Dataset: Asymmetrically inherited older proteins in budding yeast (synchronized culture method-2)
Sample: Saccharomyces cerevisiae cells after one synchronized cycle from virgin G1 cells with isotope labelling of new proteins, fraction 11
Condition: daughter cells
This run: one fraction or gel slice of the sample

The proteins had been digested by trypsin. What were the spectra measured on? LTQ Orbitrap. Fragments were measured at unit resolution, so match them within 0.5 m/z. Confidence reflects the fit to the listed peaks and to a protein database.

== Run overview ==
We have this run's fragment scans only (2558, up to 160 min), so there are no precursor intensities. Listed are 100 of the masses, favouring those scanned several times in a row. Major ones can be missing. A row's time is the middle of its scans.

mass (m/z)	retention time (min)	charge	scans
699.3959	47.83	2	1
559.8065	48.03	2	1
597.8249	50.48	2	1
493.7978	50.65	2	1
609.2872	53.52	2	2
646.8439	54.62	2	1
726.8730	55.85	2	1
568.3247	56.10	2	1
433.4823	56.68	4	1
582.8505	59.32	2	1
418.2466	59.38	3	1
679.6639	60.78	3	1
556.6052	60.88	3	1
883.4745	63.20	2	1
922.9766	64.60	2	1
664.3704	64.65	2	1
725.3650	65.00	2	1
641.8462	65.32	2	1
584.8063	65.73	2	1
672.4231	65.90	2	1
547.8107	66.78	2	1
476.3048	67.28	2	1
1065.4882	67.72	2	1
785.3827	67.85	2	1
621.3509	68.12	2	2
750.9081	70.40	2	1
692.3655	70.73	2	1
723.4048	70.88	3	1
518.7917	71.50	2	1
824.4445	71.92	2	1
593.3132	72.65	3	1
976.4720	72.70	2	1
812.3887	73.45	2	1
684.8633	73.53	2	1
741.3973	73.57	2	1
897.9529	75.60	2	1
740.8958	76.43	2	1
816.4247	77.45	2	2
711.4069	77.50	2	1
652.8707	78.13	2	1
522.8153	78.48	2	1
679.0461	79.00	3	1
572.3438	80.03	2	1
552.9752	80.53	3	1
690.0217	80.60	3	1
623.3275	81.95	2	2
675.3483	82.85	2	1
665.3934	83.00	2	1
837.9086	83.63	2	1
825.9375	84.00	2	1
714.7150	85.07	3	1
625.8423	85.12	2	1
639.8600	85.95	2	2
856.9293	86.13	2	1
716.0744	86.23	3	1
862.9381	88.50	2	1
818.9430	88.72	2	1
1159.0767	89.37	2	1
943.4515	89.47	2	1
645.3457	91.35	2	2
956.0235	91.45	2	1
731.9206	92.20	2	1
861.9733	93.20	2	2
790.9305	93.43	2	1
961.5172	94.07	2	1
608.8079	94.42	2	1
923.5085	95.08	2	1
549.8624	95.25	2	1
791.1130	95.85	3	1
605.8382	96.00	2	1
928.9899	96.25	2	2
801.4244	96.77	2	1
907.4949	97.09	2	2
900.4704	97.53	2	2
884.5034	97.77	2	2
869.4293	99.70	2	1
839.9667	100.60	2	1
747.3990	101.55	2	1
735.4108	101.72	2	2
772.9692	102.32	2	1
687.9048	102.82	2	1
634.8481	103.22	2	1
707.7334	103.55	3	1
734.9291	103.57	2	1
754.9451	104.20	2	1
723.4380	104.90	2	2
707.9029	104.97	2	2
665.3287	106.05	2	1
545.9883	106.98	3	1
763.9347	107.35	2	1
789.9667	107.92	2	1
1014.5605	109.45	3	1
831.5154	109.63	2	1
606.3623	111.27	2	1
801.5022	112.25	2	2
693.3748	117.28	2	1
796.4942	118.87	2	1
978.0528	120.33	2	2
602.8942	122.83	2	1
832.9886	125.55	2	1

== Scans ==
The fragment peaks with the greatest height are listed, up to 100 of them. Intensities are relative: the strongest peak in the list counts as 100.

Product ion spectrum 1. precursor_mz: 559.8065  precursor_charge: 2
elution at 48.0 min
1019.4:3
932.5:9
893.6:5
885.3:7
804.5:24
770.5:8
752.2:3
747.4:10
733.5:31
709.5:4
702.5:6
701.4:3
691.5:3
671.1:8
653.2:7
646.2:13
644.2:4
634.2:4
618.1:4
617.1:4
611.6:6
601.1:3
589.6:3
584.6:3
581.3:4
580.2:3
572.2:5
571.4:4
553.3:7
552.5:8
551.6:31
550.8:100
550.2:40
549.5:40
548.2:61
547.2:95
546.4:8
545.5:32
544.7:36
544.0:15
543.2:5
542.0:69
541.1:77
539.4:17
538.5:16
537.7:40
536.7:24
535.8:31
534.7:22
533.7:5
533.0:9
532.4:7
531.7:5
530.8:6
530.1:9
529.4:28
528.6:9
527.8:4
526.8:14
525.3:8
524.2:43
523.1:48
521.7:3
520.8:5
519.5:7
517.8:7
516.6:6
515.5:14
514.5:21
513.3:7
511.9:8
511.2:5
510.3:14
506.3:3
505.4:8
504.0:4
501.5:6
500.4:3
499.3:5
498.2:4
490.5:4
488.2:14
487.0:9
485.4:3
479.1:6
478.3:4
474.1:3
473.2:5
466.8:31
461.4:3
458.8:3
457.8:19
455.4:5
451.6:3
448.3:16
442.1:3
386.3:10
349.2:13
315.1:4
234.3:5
Peptide candidates:
1) VSQASVVVDSK [99%]
Fragment assignments: 550.8 parent-H2O²⁺ | 547.2 y5 | 466.8 y9²⁺ | 733.5 y7 | 529.4 y5-H2O | 804.5 y8 | 448.3 y4 | 510.3 y10²⁺ | 646.2 y6 | 349.2 y3 | 386.3 b4 | 932.5 y9 | 770.5 b8 | 473.2 b5 | 572.2 b6 | 234.3 y2 | 315.1 b3

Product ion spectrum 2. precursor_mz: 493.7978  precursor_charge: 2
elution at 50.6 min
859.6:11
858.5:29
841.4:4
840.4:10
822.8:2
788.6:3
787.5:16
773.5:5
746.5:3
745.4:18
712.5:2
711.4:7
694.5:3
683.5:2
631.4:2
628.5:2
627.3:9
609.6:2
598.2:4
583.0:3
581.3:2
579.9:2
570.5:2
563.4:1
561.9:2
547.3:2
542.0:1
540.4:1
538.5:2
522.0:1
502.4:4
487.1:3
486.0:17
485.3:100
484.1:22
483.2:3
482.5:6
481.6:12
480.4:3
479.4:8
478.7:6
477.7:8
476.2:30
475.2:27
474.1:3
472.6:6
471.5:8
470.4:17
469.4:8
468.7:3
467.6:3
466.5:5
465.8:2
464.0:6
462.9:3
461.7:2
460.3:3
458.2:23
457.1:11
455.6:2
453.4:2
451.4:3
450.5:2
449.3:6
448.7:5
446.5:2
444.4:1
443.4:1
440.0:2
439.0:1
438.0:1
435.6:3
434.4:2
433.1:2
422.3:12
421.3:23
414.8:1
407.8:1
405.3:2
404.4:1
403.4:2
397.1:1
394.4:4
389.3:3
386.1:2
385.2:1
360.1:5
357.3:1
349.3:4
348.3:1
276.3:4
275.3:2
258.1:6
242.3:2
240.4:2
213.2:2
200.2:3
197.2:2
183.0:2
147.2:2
Peptide candidates:
1) KLNELIEK [99%]
Fragment assignments: 858.5 y7 | 745.4 y6 | 859.6 y7 M+1 | 711.4 b6 | 258.1 y2-H2O | 276.3 y2 | 502.4 y4 | 746.5 y6 M+1 | 389.3 y3 | 712.5 b6 M+1 | 631.4 y5

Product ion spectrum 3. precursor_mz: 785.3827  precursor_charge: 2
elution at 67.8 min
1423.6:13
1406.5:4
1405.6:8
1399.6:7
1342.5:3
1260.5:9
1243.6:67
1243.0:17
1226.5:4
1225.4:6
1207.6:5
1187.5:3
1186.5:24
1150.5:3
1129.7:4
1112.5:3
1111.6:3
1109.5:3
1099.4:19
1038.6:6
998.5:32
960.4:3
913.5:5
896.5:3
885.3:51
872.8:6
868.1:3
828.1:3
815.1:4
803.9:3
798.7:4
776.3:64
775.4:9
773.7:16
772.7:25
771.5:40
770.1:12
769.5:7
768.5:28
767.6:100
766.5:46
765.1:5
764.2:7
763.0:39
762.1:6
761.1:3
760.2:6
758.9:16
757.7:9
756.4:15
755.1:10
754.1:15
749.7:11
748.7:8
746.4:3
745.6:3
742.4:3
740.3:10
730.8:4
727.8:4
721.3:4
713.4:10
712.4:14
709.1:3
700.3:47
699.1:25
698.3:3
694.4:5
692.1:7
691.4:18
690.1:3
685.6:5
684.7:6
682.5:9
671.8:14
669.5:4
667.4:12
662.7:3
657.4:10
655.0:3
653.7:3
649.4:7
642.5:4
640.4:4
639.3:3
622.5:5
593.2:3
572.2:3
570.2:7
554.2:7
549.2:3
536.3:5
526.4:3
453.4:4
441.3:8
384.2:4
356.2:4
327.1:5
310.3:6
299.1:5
Peptide candidates:
1) AVGVGSTLNNSEMYK [99%]
Fragment assignments: 1243.6 y11 | 776.3 parent-H2O²⁺ | 885.3 y7 | 700.3 y13²⁺ | 771.5 y6 | 998.5 y8 | 1186.5 y10 | 1099.4 y9 | 691.4 y13-H2O²⁺ | 671.8 y12²⁺ | 1423.6 b14 | 667.4 b8-H2O | 657.4 y5 or a8 | 1260.5 b13 | 1405.6 b14-H2O | 441.3 y3 | 554.2 b7-H2O | 1399.6 y13 | 570.2 y4 | 1225.4 y11-H2O | 299.1 a4 | 327.1 b4 | 913.5 b10 | 384.2 b5 | 356.2 a5 | 639.3 y5-H2O | 572.2 b7 | 1187.5 y10 M+1

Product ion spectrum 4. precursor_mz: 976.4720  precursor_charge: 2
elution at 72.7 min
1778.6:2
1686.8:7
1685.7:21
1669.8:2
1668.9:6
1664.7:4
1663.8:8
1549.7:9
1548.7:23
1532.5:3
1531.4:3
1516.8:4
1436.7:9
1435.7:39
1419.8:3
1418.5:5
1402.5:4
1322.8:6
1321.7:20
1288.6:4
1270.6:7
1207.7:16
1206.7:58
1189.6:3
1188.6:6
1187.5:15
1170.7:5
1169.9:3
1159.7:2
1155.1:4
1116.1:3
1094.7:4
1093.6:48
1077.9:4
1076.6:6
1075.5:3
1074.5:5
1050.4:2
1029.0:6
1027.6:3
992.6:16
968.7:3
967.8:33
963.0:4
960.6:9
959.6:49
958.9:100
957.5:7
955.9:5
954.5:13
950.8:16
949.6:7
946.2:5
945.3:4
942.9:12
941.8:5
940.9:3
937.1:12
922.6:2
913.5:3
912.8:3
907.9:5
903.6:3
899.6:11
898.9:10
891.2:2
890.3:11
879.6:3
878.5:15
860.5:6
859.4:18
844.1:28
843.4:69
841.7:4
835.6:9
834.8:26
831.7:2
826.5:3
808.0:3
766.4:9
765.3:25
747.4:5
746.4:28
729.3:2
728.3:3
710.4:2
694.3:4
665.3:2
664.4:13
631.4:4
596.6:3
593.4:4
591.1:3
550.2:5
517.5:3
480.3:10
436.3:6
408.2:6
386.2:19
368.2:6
Peptide candidates:
1) HEHLNDITNLTNNFGGR [99%]
Fragment assignments: 843.4 y15²⁺ | 1206.7 y11 | 1093.6 y10 | 1435.7 y13 | 967.8 parent-H2O²⁺ | 746.4 b6 | 765.3 y7 | 1548.7 y14 | 1685.7 y15 | 1321.7 y12 | 386.2 b3-H2O | 859.4 b7 | 992.6 y9 | 1207.7 y11 M+1 | 878.5 y8 | 1187.5 b10 | 664.4 y6 | 1549.7 y14 M+1 | 1436.7 y13 M+1 | 766.4 y7 M+1 | 1663.8 b14 | 1686.8 y15 M+1 | 1270.6 b11-H2O | 436.3 y4 | 1076.6 y10-NH3 | 1668.9 y15-NH3 | 1322.8 y12 M+1 | 550.2 y5 | 1074.5 b9 | 631.4 b5 | 1516.8 b13 | 1094.7 y10 M+1 | 1664.7 b14 M+1 | 1288.6 b11 | 728.3 b6-H2O | 879.6 y8 M+1 | 665.3 y6 M+1 | 1669.8 y15-NH3 M+1

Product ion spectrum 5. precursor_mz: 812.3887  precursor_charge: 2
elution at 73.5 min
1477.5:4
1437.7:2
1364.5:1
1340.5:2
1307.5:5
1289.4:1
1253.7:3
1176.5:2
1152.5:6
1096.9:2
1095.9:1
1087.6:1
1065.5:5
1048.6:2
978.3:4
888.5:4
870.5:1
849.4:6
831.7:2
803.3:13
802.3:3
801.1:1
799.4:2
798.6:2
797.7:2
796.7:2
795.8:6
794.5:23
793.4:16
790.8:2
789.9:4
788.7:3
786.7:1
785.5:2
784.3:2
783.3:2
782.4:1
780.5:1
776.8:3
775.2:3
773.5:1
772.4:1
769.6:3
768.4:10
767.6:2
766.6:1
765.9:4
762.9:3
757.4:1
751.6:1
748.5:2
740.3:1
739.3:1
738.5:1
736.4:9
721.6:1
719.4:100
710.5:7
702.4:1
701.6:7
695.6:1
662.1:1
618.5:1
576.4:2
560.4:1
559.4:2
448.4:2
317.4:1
Peptide candidates:
1) VSPSTSSELC(cam)QMGLK [99%]
Fragment assignments: 719.4 y13²⁺ | 803.3 parent-H2O²⁺ | 736.4 y6 | 710.5 y13-H2O²⁺ | 1152.5 y10 | 849.4 y7 | 1065.5 y9 | 1307.5 b12 | 1477.5 b14 | 978.3 y8 | 888.5 b9 | 775.2 b8 | 762.9 y14²⁺ | 1253.7 y11

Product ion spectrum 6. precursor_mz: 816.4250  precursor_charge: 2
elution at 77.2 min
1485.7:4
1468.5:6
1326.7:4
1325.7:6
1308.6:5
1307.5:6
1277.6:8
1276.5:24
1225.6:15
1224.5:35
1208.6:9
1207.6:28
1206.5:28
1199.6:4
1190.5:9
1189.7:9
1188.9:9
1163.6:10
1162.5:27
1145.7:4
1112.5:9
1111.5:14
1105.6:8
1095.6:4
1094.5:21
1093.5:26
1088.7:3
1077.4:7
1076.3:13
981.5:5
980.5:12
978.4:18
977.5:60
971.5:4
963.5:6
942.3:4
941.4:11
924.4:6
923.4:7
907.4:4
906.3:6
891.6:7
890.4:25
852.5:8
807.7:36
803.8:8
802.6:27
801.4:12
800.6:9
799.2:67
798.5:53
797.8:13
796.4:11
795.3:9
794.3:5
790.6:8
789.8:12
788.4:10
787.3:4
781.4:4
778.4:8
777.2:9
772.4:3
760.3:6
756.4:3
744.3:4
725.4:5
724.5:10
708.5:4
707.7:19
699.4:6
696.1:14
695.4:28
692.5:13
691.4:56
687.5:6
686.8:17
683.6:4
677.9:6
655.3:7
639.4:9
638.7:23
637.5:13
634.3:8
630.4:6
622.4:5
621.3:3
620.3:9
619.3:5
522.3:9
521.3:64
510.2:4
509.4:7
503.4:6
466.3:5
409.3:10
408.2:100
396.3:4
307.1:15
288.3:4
Peptide candidates:
1) ELLNGQSAQGLITC(cam)K [99%]
Fragment assignments: 408.2 y3 | 521.3 y4 | 977.5 y9 | 691.4 y6 | 807.7 parent-H2O²⁺ | 1224.5 b12 | 1207.6 b12-NH3 | 695.4 y13²⁺ | 1206.5 b12-H2O | 1162.5 y11 | 1093.5 b11-H2O | 890.4 y8 | 1276.5 y12 | 638.7 y12²⁺ | 978.4 y9 M+1 | 1225.6 b12 M+1 | 307.1 y2 | 1111.5 b11 | 692.5 y6 M+1 | 637.5 b6-H2O | 980.5 b10-H2O | 801.4 y7-H2O | 796.4 b8-NH3 | 941.4 b9 | 1163.6 y11 M+1 | 724.5 b7-H2O | 409.3 y3 M+1 | 795.3 b8-H2O | 1208.6 b12-NH3 M+1 | 522.3 y4 M+1 | 1112.5 b11 M+1 | 1277.6 y12 M+1 | 1105.6 y10 | 634.3 y5 | 509.4 b5-H2O | 655.3 b6 | 923.4 b9-H2O | 1307.5 b13-H2O | 1325.7 b13 | 510.2 b5-NH3 | 1326.7 b13 M+1 | 942.3 b9 M+1

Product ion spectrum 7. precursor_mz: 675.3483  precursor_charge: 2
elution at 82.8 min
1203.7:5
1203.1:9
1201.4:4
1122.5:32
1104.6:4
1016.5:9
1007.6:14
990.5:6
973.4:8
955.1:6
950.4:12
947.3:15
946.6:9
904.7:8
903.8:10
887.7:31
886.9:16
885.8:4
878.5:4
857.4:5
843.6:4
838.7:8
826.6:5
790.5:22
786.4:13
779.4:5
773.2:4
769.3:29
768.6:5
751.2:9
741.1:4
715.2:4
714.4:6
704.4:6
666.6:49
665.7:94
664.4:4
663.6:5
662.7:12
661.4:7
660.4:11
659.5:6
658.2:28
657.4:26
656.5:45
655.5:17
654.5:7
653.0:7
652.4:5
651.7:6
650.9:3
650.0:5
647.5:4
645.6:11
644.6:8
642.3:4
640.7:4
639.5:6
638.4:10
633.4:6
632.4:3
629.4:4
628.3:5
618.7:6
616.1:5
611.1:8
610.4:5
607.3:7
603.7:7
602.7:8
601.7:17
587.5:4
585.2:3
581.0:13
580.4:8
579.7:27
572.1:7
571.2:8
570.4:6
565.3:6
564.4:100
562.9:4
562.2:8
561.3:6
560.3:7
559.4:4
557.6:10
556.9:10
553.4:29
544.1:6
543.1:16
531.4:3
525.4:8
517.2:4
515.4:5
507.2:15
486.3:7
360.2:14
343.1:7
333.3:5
Peptide candidates:
1) LNDGC(cam)IIGFNVK [99%]
Fragment assignments: 564.4 y5 | 1122.5 y10 | 769.3 b7-NH3 | 790.5 y7 | 543.1 b5-NH3 | 507.2 y4 | 1007.6 y9 | 360.2 y3 | 786.4 b7 | 660.4 y6-NH3 | 973.4 b9-NH3 | 343.1 b3 | 560.3 b5 | 565.3 y5 M+1 | 544.1 b5-NH3 M+1 | 1203.7 b11 | 843.6 b8

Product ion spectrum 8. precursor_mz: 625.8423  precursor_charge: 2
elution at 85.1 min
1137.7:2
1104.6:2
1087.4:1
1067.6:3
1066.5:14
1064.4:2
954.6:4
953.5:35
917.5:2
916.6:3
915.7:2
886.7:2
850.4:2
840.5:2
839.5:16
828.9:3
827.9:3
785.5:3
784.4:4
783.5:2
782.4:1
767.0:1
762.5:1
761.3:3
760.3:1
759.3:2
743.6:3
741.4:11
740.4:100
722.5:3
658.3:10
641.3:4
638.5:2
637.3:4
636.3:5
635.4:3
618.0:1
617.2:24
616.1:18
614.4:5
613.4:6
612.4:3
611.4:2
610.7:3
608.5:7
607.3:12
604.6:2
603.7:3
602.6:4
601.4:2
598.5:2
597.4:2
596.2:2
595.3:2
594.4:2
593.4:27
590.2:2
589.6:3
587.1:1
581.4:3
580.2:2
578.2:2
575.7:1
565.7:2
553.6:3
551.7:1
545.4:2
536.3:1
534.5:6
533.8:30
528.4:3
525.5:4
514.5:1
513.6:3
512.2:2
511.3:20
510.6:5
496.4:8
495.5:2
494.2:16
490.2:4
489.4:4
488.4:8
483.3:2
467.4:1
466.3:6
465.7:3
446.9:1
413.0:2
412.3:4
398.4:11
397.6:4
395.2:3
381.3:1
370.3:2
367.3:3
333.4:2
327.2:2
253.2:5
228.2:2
Peptide candidates:
1) IAINVFPEGYK [99%]
Fragment assignments: 740.4 y6 | 953.5 y8 | 533.8 y9²⁺ | 593.4 y5 | 617.2 parent-H2O²⁺ | 511.3 b5 | 839.5 y7 | 494.2 b5-NH3 | 1066.5 y9 | 741.4 y6 M+1 | 658.3 b6 | 496.4 y4 | 954.6 y8 M+1 | 412.3 b4 | 395.2 b4-NH3 | 1067.6 y9 M+1 | 367.3 y3 | 840.5 y7 M+1 | 1104.6 b10 | 1137.7 y10 | 594.4 y5 M+1 | 512.2 b5 M+1

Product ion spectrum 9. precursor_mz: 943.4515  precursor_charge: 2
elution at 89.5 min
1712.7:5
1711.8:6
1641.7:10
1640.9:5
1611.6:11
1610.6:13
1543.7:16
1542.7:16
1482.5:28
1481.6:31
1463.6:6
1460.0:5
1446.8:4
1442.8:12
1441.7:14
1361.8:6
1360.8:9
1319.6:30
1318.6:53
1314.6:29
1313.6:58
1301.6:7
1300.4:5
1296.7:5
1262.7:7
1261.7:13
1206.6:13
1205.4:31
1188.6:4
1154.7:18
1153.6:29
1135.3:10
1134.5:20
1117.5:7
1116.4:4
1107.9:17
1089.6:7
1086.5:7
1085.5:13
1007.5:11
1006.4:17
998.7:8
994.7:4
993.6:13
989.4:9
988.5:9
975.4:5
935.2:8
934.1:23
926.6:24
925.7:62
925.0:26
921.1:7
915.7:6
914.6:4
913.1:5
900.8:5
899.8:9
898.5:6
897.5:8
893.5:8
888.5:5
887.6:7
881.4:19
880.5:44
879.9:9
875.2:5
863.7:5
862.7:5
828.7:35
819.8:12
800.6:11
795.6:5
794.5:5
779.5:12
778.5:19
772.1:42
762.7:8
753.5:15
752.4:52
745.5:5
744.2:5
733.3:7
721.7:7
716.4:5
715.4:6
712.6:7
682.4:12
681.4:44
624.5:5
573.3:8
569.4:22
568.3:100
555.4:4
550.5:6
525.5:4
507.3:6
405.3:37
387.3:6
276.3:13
Peptide candidates:
1) VMITQC(cam)C(cam)IQALYETR [99%]
Fragment assignments: 568.3 y4 | 1313.6 y10 | 1318.6 b11 | 752.4 y6 | 880.5 y7 | 681.4 y5 | 772.1 y12²⁺ | 405.3 y3 | 828.7 y13²⁺ | 1481.6 b12 | 1205.4 b10 | 1319.6 b11 M+1 | 1314.6 y10 M+1 | 1153.6 y9 | 1482.5 b12 M+1 | 569.4 y4 M+1 | 1134.5 b9 | 881.4 y7 M+1 | 1154.7 y9 M+1 | 1006.4 b8 | 1543.7 y12 M+1 | 1542.7 y12 | 753.5 y6 M+1 | 1441.7 y11 | 1206.6 b10 M+1 | 1610.6 b13 | 276.3 y2 | 993.6 y8 | 682.4 y5 M+1 | 1442.8 y11 M+1 | 1611.6 b13 M+1 | 1007.5 b8 M+1 | 1135.3 b9 M+1 | 988.5 b8-H2O | 573.3 b5 | 893.5 b7 | 1301.6 b11-NH3 | 733.3 b6 | 1117.5 b9-NH3 | 1711.8 b14 | 1463.6 b12-H2O | 715.4 b6-H2O | 387.3 y3-H2O | 1712.7 b14 M+1 | 1296.7 y10-NH3 | 875.2 b7-H2O | 1116.4 b9-H2O | 555.4 b5-H2O | 994.7 y8 M+1 | 1188.6 b10-NH3

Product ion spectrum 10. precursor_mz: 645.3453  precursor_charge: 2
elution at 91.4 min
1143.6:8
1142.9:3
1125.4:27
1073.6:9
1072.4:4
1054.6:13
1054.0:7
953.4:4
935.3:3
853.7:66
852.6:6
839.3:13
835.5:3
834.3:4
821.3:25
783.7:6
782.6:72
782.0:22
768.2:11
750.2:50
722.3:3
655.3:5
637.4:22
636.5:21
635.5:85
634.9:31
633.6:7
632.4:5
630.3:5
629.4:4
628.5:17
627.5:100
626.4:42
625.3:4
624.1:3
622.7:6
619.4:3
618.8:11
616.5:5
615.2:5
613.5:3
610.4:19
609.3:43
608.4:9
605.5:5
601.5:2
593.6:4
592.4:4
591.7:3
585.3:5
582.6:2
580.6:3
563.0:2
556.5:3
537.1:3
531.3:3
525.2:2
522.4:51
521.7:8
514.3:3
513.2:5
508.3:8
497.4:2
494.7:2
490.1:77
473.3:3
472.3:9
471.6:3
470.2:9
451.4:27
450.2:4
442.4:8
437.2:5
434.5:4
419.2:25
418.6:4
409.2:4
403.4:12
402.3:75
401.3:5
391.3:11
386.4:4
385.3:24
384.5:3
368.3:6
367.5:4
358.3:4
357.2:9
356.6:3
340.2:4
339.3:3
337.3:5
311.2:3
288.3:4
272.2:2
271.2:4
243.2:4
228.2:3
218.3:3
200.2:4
Peptide candidates:
1) ESGYAFIANLAK(+6) [99%]
Fragment assignments: 635.5 y6 | 782.6 y7 | 853.7 y8 | 522.4 y5 | 451.4 y4 | 419.2 b4-H2O | 1073.6 y10 | 508.3 b5 | 783.7 y7 M+1 | 437.2 b4 | 655.3 b6 | 337.3 y3 | 434.5 y4-NH3 | 409.2 a4

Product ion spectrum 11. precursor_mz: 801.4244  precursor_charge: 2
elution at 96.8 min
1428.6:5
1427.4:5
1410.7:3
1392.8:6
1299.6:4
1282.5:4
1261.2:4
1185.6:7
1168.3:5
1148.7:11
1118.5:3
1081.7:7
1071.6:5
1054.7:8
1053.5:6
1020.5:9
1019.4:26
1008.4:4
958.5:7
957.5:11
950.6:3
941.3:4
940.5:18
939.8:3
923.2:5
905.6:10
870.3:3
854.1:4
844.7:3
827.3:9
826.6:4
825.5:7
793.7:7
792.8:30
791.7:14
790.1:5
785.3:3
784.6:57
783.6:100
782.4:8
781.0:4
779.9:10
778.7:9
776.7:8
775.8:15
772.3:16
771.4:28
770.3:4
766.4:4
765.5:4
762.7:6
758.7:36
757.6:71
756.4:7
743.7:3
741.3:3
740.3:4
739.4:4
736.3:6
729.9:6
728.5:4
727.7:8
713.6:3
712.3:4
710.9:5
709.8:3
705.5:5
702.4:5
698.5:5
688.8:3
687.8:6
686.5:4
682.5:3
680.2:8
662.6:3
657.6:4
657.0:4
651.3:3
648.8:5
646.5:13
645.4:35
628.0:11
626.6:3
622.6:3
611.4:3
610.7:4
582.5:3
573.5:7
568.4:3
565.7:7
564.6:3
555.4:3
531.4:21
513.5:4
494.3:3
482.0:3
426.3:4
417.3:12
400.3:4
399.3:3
Peptide candidates:
1) LLNLENFINNNQR [99%]
Fragment assignments: 645.4 y5 | 792.8 parent-H2O²⁺ | 1019.4 y8 | 531.4 y4 | 940.5 b8-NH3 | 646.5 y5 M+1 | 417.3 y3 | 1148.7 y9 | 957.5 b8 | 905.6 y7 | 1020.5 y8 M+1 | 1054.7 b9-NH3 | 1185.6 b10 | 958.5 b8 M+1 | 1071.6 b9 | 400.3 y3-NH3 | 426.3 a4 | 1299.6 b11 | 399.3 y3-H2O | 1410.7 b12-NH3 | 555.4 a5

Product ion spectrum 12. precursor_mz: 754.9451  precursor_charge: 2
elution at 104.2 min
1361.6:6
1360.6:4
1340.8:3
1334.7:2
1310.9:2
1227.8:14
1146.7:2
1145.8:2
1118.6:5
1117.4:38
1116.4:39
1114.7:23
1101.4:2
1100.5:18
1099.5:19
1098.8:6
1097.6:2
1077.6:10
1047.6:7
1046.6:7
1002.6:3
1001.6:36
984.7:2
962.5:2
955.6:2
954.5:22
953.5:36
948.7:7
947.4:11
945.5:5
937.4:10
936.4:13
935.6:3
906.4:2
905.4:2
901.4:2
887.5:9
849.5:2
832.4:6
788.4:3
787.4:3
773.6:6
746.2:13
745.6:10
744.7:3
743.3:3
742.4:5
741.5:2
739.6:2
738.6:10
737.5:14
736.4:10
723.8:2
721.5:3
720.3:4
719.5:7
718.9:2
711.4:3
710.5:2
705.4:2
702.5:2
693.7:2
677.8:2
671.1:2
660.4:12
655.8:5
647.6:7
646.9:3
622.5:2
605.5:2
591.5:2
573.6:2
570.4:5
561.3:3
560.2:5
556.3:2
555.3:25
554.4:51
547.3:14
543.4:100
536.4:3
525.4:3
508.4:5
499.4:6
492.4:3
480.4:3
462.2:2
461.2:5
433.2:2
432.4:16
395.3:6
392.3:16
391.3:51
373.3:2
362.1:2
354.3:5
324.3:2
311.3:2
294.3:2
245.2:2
Peptide candidates:
1) APILINNLLDSGIR [99%]
Fragment assignments: 1001.6 y9 | 1114.7 y10 | 432.4 y4 | 1227.8 y11 | 547.3 y5 | 746.2 parent-H2O²⁺ | 660.4 y6 | 736.4 b7 | 1077.6 b10 | 887.5 y8 | 773.6 y7 | 395.3 b4 | 508.4 b5 | 1002.6 y9 M+1 | 480.4 a5 | 1340.8 y12 | 622.5 b6 | 671.1 y12²⁺ | 605.5 b6-NH3 | 433.2 y4 M+1

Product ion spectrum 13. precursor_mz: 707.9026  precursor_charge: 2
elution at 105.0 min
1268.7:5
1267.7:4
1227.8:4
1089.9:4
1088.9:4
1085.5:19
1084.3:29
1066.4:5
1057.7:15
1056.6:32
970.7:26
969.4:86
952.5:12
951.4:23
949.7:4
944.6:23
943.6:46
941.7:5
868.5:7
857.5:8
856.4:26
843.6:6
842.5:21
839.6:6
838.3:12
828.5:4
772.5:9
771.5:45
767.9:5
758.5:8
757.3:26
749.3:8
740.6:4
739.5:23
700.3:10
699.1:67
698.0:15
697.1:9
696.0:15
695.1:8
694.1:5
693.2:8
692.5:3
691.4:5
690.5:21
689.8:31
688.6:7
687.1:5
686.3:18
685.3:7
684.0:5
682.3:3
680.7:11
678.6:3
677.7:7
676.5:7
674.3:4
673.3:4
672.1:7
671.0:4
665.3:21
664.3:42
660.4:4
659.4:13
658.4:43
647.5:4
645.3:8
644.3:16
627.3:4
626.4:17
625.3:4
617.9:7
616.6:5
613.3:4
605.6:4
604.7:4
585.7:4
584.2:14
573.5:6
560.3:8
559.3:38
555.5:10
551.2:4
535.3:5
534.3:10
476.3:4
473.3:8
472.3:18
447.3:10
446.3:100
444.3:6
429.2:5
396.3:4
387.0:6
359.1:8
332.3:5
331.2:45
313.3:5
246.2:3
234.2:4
Peptide candidates:
1) GMGLLTAIVIDPSK [99%]
Fragment assignments: 446.3 y4 | 969.4 b10 | 699.1 parent-H2O²⁺ | 943.6 y9 | 771.5 y7 | 331.2 y3 | 658.4 y6 | 559.3 y5 | 1056.6 y10 | 856.4 b9 | 757.3 b8 | 944.6 y9 M+1 | 739.5 b8-H2O | 842.5 y8 | 472.3 b5 | 626.4 b7-H2O | 644.3 b7 | 1057.7 y10 M+1 | 659.4 y6 M+1 | 447.3 y4 M+1 | 772.5 y7 M+1 | 560.3 y5 M+1 | 645.3 b7 M+1 | 359.1 b4 | 857.5 b9 M+1 | 758.5 b8 M+1 | 843.6 y8 M+1 | 444.3 a5 | 429.2 y4-NH3 | 1268.7 b13 | 234.2 y2 | 740.6 b8-H2O M+1 | 828.5 a9 | 627.3 b7-H2O M+1 | 246.2 b3

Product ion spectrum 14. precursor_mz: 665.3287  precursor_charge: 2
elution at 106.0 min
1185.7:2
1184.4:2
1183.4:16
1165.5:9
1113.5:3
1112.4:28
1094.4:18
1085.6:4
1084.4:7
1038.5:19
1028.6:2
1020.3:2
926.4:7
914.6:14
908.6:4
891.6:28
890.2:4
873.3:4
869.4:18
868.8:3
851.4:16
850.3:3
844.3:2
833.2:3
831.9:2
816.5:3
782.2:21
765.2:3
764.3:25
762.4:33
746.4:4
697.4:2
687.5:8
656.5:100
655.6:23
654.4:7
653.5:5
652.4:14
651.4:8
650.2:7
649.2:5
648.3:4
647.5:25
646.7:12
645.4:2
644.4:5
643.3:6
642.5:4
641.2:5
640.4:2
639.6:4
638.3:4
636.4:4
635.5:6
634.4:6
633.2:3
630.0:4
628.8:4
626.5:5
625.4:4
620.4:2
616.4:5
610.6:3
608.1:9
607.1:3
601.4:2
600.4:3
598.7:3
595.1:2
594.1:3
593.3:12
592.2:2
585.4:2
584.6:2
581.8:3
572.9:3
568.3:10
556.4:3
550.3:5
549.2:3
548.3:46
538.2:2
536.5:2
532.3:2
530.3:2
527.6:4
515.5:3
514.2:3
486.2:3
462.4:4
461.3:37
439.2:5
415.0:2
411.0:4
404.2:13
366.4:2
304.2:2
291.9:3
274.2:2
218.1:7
Peptide candidates:
1) GSFFETLSGWAK [99%]
Fragment assignments: 656.5 parent-H2O²⁺ | 548.3 y5 | 461.3 y4 | 762.4 y7 | 891.6 y8 | 1112.4 b10 | 764.3 b7-H2O | 782.2 b7 | 1038.5 y9 | 1094.4 b10-H2O | 869.4 b8 | 851.4 b8-H2O | 1183.4 b11 | 404.2 y3 | 593.3 y10²⁺ | 568.3 b5 | 1165.5 b11-H2O | 651.4 b6-H2O | 218.1 y2 | 926.4 b9 | 641.2 a6 | 439.2 b4 | 462.4 y4 M+1 | 1113.5 b10 M+1 | 765.2 b7-H2O M+1 | 549.2 y5 M+1 | 1184.4 b11 M+1 | 274.2 b3-H2O | 530.3 y5-H2O

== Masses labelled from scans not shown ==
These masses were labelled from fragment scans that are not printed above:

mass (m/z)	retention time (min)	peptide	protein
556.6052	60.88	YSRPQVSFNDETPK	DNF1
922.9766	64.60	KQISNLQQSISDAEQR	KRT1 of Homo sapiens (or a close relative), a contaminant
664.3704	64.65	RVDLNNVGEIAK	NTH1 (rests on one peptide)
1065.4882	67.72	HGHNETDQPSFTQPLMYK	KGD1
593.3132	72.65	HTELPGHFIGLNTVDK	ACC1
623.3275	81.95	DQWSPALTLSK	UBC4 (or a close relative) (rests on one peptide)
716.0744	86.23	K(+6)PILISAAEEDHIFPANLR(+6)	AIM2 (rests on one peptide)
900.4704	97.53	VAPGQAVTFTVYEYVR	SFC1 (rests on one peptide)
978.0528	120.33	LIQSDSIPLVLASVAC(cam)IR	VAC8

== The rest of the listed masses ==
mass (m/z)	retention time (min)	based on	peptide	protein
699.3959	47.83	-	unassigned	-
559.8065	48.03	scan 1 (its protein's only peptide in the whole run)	VSQASVVVDSK	DTD1 (rests on one peptide)
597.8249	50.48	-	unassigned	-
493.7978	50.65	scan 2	KLNELIEK	SSE1
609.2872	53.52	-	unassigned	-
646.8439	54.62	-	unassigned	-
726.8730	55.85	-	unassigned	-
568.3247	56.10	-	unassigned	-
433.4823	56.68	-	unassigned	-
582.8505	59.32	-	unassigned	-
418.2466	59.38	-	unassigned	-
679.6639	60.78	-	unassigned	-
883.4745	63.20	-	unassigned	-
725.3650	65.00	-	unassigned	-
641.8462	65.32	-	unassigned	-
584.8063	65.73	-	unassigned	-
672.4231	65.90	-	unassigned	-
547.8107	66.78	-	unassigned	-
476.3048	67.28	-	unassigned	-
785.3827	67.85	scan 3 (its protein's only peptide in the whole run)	AVGVGSTLNNSEMYK	SPN1 (rests on one peptide)
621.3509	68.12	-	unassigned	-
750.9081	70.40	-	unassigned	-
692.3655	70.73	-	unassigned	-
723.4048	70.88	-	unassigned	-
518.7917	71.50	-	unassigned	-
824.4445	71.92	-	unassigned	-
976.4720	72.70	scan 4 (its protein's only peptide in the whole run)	HEHLNDITNLTNNFGGR	ILV6 (rests on one peptide)
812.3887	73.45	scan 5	VSPSTSSELC(cam)QMGLK	UTP20
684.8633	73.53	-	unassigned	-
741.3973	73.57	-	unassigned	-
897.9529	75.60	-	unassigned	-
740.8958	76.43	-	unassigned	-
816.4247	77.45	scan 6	ELLNGQSAQGLITC(cam)K	GPD1
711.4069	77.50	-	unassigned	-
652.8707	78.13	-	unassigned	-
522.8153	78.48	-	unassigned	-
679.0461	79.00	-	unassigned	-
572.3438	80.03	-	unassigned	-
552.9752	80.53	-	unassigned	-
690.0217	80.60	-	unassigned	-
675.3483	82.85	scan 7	LNDGC(cam)IIGFNVK	GCD6
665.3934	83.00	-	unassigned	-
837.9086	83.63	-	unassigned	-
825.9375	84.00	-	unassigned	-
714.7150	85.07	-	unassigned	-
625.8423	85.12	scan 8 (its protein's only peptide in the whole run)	IAINVFPEGYK	RPO31 (rests on one peptide)
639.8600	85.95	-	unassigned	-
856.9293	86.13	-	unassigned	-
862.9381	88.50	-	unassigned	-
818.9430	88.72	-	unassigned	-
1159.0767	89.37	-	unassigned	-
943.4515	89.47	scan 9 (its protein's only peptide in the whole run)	VMITQC(cam)C(cam)IQALYETR	UTP23 (rests on one peptide)
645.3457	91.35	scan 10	ESGYAFIANLAK(+6)	KAP123
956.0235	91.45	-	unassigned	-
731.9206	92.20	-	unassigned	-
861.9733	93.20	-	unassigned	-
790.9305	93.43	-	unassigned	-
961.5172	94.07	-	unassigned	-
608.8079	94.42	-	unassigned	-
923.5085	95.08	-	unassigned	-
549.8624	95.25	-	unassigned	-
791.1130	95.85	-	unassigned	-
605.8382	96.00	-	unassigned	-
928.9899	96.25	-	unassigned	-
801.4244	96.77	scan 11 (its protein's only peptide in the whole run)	LLNLENFINNNQR	SEC5 (rests on one peptide)
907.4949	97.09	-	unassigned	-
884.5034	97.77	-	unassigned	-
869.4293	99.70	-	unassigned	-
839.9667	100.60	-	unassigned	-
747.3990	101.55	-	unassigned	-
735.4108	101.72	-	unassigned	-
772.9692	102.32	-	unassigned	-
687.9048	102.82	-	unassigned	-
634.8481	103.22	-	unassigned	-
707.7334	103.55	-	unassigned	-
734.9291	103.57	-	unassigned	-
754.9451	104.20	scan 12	APILINNLLDSGIR	AIM46
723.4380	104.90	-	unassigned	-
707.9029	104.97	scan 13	GMGLLTAIVIDPSK	CAR2
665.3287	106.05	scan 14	GSFFETLSGWAK	ACC1
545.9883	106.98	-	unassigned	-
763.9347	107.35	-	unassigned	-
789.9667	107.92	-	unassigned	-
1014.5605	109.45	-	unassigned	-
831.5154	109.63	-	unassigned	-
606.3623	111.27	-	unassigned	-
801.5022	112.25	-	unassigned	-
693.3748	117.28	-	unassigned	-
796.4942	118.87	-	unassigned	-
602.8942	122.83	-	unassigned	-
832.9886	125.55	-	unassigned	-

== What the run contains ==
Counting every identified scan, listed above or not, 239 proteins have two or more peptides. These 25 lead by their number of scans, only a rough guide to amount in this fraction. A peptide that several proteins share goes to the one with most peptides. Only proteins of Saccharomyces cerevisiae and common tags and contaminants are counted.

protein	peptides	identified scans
Pyruvate decarboxylase isozyme 1 (PDC1, P06169)	5	16
Elongation factor 2 (EFT1, P32324)	10	14
Fatty acid synthase subunit alpha (FAS2, P19097)	10	13
Multifunctional protein URA2 (URA2, P07259)	8	12
Fructose-bisphosphate aldolase (FBA1, P14540)	5	12
Enolase 2 (ENO2, P00925) (or a close relative)	2	10
Importin subunit beta-4 (KAP123, P40069)	7	9
Keratin, type II cytoskeletal 1 (KRT1, P04264, Homo sapiens), a common contaminant	6	9
Ribosome-associated molecular chaperone SSB2 (SSB2, P40150)	5	9
Large ribosomal subunit protein uL14A (RPL23A, P0CX41)	2	9
Acetyl-CoA carboxylase (ACC1, Q00955)	8	8
Heat shock protein 104 (HSP104, P31539)	8	8
Cystathionine beta-synthase (CYS4, P32582)	7	8
Lysine--tRNA ligase, cytoplasmic (KRS1, P15180)	6	8
ATP-dependent 6-phosphofructokinase subunit alpha (PFK1, P16861)	6	8
S-adenosylmethionine synthase 2 (SAM2, P19358)	3	8
eIF-2-alpha kinase activator GCN1 (GCN1, P33892)	6	7
ATP synthase subunit beta, mitochondrial (ATP2, P00830)	6	7
Keratin, type I cytoskeletal 10 (KRT10, P13645, Homo sapiens), a common contaminant	5	7
Elongation factor 3A (YEF3, P16521)	4	7
Pyruvate kinase 1 (CDC19, P00549)	4	7
Elongation factor 1-alpha (TEF1, P02994)	3	7
Peroxiredoxin AHP1 (AHP1, P38013)	3	7
Large ribosomal subunit protein uL16 (RPL10, P41805)	3	7
Phosphoglycerate kinase (PGK1, P00560)	3	7